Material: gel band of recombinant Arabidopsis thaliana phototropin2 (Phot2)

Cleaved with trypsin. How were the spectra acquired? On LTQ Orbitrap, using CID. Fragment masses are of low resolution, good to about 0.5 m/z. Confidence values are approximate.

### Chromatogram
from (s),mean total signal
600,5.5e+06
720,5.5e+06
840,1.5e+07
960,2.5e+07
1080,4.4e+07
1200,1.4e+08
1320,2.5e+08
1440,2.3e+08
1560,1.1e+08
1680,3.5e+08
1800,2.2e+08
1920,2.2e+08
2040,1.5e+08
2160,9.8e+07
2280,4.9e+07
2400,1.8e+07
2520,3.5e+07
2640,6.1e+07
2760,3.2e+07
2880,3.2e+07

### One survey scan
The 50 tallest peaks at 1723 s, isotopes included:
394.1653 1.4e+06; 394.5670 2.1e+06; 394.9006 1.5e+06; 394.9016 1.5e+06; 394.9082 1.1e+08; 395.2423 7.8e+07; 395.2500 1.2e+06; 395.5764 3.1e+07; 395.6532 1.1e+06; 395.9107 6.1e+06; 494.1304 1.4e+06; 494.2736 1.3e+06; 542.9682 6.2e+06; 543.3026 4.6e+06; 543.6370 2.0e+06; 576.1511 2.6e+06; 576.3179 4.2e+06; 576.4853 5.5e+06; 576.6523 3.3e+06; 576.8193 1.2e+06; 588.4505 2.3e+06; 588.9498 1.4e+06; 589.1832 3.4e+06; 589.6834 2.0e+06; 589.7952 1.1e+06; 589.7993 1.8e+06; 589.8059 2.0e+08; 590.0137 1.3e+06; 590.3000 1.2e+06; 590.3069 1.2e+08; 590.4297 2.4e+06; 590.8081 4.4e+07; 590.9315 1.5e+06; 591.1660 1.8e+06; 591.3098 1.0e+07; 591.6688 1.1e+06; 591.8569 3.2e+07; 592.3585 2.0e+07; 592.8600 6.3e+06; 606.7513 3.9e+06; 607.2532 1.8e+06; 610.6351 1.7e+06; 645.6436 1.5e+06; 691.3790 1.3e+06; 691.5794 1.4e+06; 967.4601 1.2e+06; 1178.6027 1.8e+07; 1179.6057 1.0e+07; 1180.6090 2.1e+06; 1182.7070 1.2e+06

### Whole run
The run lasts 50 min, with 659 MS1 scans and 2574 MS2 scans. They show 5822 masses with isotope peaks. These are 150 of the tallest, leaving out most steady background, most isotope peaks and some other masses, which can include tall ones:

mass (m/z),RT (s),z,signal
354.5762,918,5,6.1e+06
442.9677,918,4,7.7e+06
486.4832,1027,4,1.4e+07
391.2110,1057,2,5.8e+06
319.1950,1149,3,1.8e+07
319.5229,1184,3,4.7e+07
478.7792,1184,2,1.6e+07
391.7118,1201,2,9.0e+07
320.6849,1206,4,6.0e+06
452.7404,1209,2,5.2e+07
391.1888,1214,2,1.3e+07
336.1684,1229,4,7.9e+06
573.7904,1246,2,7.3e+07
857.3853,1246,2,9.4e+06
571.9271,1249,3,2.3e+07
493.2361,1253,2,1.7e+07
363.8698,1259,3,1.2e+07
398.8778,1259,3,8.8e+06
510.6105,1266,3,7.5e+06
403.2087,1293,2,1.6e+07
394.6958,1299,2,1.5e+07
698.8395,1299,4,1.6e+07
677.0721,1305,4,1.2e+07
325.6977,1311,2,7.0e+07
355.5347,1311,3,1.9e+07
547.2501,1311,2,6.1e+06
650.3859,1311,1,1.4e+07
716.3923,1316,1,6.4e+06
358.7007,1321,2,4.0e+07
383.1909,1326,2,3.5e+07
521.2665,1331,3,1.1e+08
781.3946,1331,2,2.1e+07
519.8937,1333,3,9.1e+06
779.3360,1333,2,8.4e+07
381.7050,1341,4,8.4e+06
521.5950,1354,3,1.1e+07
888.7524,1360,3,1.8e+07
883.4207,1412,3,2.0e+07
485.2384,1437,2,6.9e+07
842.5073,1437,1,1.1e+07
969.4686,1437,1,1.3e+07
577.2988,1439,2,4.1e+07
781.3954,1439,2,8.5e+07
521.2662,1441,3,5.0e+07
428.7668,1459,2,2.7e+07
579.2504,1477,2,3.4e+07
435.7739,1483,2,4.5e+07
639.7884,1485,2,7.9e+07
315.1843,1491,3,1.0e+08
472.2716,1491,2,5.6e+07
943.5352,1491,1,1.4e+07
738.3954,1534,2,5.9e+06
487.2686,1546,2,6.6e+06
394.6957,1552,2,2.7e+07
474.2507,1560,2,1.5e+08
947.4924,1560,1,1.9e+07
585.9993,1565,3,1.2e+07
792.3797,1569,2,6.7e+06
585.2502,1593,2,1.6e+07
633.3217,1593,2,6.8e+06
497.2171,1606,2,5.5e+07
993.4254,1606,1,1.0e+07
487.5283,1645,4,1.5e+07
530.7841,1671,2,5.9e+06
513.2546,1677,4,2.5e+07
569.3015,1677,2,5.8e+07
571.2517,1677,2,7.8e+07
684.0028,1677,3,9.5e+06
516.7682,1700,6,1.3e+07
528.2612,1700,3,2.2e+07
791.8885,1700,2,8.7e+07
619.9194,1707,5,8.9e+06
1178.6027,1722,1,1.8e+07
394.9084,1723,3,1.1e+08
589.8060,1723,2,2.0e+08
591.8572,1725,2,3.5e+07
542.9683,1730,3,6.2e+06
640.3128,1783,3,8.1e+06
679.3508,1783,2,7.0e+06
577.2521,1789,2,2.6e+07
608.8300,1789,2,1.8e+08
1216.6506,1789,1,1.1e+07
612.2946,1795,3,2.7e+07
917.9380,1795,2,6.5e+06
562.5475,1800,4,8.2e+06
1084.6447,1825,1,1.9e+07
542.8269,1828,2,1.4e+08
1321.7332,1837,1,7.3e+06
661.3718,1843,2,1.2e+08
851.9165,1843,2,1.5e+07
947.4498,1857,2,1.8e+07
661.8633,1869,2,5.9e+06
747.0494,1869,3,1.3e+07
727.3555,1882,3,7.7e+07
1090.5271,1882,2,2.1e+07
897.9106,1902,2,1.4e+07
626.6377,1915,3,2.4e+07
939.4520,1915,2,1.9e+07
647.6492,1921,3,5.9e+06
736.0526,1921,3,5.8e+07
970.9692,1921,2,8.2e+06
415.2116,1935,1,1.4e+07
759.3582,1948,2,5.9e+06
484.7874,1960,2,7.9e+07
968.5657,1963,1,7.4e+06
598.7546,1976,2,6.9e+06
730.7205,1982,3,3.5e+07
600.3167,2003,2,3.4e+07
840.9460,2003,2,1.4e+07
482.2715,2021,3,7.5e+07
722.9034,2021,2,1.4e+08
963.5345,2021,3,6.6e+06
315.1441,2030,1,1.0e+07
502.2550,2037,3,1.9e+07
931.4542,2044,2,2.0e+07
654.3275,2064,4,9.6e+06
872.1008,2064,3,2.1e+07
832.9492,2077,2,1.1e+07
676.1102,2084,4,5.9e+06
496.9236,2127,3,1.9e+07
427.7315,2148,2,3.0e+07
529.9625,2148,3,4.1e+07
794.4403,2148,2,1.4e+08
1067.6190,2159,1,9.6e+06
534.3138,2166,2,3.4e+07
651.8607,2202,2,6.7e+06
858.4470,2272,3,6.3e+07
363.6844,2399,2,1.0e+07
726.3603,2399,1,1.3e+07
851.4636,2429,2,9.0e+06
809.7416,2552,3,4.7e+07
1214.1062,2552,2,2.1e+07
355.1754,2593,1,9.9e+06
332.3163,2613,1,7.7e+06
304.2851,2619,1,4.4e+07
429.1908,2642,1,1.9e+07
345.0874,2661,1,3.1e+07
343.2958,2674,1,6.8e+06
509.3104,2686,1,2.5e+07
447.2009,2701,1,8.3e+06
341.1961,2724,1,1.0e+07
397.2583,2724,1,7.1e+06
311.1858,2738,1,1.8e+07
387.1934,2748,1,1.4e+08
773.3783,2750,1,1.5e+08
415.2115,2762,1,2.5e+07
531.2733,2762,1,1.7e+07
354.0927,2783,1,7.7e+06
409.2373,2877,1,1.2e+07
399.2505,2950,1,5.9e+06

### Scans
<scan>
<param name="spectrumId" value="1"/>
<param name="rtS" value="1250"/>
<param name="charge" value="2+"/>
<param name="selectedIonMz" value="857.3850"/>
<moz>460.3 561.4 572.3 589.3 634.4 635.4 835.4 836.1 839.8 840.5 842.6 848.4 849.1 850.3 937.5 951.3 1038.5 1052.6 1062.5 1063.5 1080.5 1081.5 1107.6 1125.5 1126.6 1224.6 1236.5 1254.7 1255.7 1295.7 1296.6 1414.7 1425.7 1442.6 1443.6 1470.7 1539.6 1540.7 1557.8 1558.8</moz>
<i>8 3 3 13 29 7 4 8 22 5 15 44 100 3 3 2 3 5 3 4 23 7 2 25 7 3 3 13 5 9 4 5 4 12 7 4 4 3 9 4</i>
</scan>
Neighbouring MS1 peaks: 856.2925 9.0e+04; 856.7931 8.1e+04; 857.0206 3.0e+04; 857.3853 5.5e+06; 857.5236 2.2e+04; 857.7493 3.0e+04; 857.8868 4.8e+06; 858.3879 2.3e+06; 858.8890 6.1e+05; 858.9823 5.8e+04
Peak annotations:
460.3: b4
561.4: a5
572.3: b5-NH3
589.3: b5
634.4: y6
635.4: y6 iso1
848.4: parent-H2O^2
937.5: y9
951.3: b9
1038.5: y10
1052.6: a10
1062.5: b10-H2O
1063.5: b10-NH3
1080.5: b10
1081.5: b10 iso1
1107.6: y11-H2O
1125.5: y11
1126.6: y11 iso1
1224.6: b12
1236.5: y12-H2O
1254.7: y12
1255.7: y12 iso1
1295.7: b13
1296.6: b13 iso1
1414.7: a14
1425.7: b14-NH3
1442.6: b14
1443.6: b14 iso1
1470.7: y14
1557.8: y15
1558.8: y15 iso1
Leading candidate: RSSEESTSSESGAFPR 99%
Source protein: Phototropin-2 (PHOT2, P93025)

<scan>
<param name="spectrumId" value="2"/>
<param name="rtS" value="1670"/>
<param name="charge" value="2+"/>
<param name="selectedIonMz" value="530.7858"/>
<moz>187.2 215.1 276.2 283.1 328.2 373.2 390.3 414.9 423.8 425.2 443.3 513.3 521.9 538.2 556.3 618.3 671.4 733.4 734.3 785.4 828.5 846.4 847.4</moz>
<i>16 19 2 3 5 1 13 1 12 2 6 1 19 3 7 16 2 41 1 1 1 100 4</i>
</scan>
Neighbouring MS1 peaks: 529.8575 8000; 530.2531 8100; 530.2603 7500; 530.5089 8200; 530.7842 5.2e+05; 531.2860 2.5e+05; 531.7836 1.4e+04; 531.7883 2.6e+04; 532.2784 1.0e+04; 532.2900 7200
Peak annotations:
187.2: a2
215.1: b2
276.2: y2
328.2: b3
390.3: y3
423.8: y7^2
425.2: b4-H2O
443.3: b4
521.9: parent-H2O^2
538.2: b5-H2O
556.3: b5
618.3: y5
671.4: b6
733.4: y6
734.3: y6 iso1
785.4: b7
828.5: y7-H2O
846.4: y7
847.4: y7 iso1
Leading candidate: TLLDIDNTR 99%
Source protein: Keratin, type I cytoskeletal 9 (KRT9, P35527, Homo sapiens) (or a close relative), a common contaminant

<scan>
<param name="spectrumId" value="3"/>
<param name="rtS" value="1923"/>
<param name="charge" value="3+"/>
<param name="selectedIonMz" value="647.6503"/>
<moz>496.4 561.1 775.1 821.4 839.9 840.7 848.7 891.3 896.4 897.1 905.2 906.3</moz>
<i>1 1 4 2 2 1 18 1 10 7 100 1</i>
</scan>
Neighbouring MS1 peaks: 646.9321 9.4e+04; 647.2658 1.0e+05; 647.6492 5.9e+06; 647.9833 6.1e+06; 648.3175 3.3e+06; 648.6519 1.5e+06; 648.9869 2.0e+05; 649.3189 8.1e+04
Peak annotations:
775.1: b14^2
848.7: b15^2
896.4: b16-H2O^2 or b16-NH3^2
905.2: b16^2
Leading candidate: LGEHNIDVLEGNEQFIN 85%
Source protein: Trypsin (P00761, Sus scrofa), a common contaminant

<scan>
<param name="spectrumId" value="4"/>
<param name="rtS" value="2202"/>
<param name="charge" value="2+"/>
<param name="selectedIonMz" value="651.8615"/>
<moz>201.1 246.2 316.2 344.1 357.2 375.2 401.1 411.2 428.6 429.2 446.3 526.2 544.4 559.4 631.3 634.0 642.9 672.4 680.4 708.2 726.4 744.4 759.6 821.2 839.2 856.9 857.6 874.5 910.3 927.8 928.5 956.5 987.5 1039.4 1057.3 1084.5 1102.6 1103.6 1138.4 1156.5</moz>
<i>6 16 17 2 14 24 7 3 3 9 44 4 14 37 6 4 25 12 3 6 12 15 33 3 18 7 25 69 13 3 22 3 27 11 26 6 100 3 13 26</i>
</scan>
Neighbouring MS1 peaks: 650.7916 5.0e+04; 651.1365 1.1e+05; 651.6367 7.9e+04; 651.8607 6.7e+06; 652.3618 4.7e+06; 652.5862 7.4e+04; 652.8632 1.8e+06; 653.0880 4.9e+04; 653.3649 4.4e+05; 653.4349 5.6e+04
Peak annotations:
201.1: b2
246.2: y2
316.2: b3
357.2: y3-H2O
375.2: y3
401.1: a4
411.2: b4-H2O
429.2: b4
446.3: y4
526.2: b5-H2O
544.4: b5
559.4: y5
631.3: b6
642.9: parent-H2O^2
672.4: y6
726.4: b7-H2O
744.4: b7
759.6: y7
857.6: b8
874.5: y8
928.5: b9
987.5: y9
1084.5: y10-H2O
1102.6: y10
1103.6: y10 iso1
1156.5: b11
Leading candidate: SLDLDSIIAEVK 99%
Source protein: Keratin, type II cytoskeletal 1 (KRT1, P04264, Homo sapiens) (or a close relative), a common contaminant

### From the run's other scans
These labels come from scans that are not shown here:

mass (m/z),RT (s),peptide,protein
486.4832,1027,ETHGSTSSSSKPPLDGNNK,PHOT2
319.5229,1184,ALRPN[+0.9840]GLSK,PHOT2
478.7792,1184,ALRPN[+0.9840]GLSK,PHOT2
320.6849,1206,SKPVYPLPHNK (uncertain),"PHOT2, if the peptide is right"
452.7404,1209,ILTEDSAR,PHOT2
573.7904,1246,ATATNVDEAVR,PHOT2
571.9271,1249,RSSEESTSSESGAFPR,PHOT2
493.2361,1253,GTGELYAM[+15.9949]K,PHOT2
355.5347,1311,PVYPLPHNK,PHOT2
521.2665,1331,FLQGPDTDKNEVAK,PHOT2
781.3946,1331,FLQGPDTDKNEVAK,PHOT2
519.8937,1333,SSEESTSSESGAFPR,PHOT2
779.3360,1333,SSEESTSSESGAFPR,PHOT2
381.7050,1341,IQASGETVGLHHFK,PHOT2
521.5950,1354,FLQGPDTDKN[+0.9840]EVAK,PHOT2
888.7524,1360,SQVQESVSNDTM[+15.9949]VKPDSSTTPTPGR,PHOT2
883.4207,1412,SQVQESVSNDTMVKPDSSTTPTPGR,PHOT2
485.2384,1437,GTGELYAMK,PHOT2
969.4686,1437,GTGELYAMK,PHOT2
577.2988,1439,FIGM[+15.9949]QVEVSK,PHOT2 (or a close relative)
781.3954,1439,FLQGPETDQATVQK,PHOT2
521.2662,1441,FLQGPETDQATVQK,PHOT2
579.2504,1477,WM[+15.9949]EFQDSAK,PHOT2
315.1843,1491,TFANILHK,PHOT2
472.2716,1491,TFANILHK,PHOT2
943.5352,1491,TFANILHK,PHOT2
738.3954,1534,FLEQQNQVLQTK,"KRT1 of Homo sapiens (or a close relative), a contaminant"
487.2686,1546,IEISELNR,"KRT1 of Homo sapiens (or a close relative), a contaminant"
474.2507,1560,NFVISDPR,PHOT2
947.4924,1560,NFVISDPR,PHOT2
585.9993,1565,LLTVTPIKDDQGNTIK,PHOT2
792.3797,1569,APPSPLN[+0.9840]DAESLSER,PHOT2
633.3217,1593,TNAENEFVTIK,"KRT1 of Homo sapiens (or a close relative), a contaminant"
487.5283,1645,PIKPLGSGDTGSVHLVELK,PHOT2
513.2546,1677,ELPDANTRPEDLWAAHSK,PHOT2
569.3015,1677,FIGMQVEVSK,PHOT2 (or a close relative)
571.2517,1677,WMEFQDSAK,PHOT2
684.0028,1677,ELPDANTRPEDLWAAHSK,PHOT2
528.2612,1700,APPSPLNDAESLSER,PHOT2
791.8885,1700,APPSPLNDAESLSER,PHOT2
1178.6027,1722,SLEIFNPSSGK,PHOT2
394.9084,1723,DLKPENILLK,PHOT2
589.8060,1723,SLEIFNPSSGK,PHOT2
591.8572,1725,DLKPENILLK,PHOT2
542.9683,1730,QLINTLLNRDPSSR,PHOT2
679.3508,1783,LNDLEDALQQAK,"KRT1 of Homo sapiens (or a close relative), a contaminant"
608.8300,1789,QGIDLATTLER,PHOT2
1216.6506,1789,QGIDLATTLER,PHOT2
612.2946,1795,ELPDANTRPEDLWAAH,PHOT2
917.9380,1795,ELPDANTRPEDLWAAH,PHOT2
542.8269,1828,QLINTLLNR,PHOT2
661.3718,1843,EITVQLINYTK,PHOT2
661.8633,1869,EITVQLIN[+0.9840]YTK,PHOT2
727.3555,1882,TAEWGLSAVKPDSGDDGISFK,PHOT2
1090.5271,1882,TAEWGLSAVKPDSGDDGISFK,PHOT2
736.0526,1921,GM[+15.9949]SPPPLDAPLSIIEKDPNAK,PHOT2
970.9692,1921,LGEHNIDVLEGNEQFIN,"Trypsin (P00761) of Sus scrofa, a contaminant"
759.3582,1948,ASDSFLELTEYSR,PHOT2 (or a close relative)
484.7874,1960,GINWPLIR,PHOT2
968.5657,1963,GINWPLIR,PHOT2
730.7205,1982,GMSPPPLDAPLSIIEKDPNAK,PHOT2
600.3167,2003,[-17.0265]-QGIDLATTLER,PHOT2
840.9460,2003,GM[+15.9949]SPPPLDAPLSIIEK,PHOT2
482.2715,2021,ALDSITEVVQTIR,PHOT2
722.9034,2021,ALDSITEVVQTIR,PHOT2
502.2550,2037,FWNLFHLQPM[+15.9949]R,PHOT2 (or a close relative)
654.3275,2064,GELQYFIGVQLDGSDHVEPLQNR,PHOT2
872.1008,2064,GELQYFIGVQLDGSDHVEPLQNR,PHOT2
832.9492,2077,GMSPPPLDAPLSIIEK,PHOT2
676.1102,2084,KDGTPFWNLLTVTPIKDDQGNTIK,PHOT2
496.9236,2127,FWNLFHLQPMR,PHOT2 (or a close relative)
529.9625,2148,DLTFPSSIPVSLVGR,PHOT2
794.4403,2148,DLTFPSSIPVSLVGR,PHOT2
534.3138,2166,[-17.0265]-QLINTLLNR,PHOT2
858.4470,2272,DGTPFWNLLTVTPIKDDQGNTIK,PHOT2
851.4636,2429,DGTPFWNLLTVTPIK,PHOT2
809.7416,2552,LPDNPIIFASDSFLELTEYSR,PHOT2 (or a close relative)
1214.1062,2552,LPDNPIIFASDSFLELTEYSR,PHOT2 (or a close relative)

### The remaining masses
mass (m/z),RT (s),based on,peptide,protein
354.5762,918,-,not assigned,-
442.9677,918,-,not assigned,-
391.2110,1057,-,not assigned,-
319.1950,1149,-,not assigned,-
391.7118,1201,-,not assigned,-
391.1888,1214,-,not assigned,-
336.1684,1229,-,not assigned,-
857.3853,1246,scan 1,RSSEESTSSESGAFPR,PHOT2
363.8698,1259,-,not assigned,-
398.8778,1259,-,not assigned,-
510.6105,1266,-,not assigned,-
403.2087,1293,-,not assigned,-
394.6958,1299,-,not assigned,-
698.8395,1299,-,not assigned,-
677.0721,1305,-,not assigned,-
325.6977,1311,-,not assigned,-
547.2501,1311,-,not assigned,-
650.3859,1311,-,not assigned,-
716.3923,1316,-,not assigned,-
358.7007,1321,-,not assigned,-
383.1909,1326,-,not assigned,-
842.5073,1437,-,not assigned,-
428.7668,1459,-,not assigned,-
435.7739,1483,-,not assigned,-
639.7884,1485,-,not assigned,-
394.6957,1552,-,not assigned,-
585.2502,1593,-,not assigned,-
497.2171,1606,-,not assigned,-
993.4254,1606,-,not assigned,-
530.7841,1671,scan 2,TLLDIDNTR,"KRT9 of Homo sapiens (or a close relative), a contaminant"
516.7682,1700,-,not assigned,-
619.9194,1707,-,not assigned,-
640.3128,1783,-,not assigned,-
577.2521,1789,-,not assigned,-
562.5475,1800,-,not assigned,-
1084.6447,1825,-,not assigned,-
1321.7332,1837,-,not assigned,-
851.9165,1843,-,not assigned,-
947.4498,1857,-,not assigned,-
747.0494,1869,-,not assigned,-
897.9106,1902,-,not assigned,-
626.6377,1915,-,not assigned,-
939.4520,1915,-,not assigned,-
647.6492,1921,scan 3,LGEHNIDVLEGNEQFIN,"Trypsin (P00761) of Sus scrofa, a contaminant"
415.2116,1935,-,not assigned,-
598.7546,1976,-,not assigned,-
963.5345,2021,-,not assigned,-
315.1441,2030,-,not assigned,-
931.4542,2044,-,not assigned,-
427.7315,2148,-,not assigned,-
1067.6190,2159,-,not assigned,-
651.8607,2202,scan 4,SLDLDSIIAEVK,"KRT1 of Homo sapiens (or a close relative), a contaminant"
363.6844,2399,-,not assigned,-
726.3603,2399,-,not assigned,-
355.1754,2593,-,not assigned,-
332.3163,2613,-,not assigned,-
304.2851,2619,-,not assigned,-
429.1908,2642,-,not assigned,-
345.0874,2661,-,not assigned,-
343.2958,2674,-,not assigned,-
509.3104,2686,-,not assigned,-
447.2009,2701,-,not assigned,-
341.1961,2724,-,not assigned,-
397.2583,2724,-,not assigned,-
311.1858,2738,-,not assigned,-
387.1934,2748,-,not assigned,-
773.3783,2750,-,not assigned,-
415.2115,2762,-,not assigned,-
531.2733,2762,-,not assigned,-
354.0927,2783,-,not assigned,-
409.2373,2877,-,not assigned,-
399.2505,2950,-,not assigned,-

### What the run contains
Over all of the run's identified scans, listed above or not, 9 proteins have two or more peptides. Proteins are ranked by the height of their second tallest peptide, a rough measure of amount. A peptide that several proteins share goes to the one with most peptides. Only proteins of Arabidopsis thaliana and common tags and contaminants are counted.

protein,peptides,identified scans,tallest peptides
"Phototropin-2 (PHOT2, P93025)",137,815,2.0e+08 1.8e+08 1.5e+08
"Trypsin (P00761, Sus scrofa), a common contaminant",8,27,1.2e+08 8.2e+06 1.8e+06
"Keratin, type I cytoskeletal 10 (KRT10, P13645, Homo sapiens), a common contaminant",25,41,7.6e+06 7.4e+06 3.1e+06
"Keratin, type II cytoskeletal 1 (KRT1, P04264, Homo sapiens), a common contaminant",29,61,7.0e+06 6.8e+06 6.7e+06
"Keratin, type I cytoskeletal 9 (KRT9, P35527, Homo sapiens), a common contaminant",23,45,5.9e+06 2.5e+06 2.2e+06
"Keratin, type II cytoskeletal 2 epidermal (KRT2, P35908, Homo sapiens), a common contaminant",16,26,2.3e+06 1.4e+06 1.4e+06
"Terpenoid synthase 29 (TPS29, Q9C6W6)",2,4,6.6e+05 5.3e+05
"Keratin, type II cytoskeletal 5 (KRT5, P13647, Homo sapiens), a common contaminant",3,4,2.8e+05 2.7e+05 7.7e+04
"Hornerin (HRNR, Q86YZ3, Homo sapiens), a common contaminant",2,4,4.3e+05 1.5e+04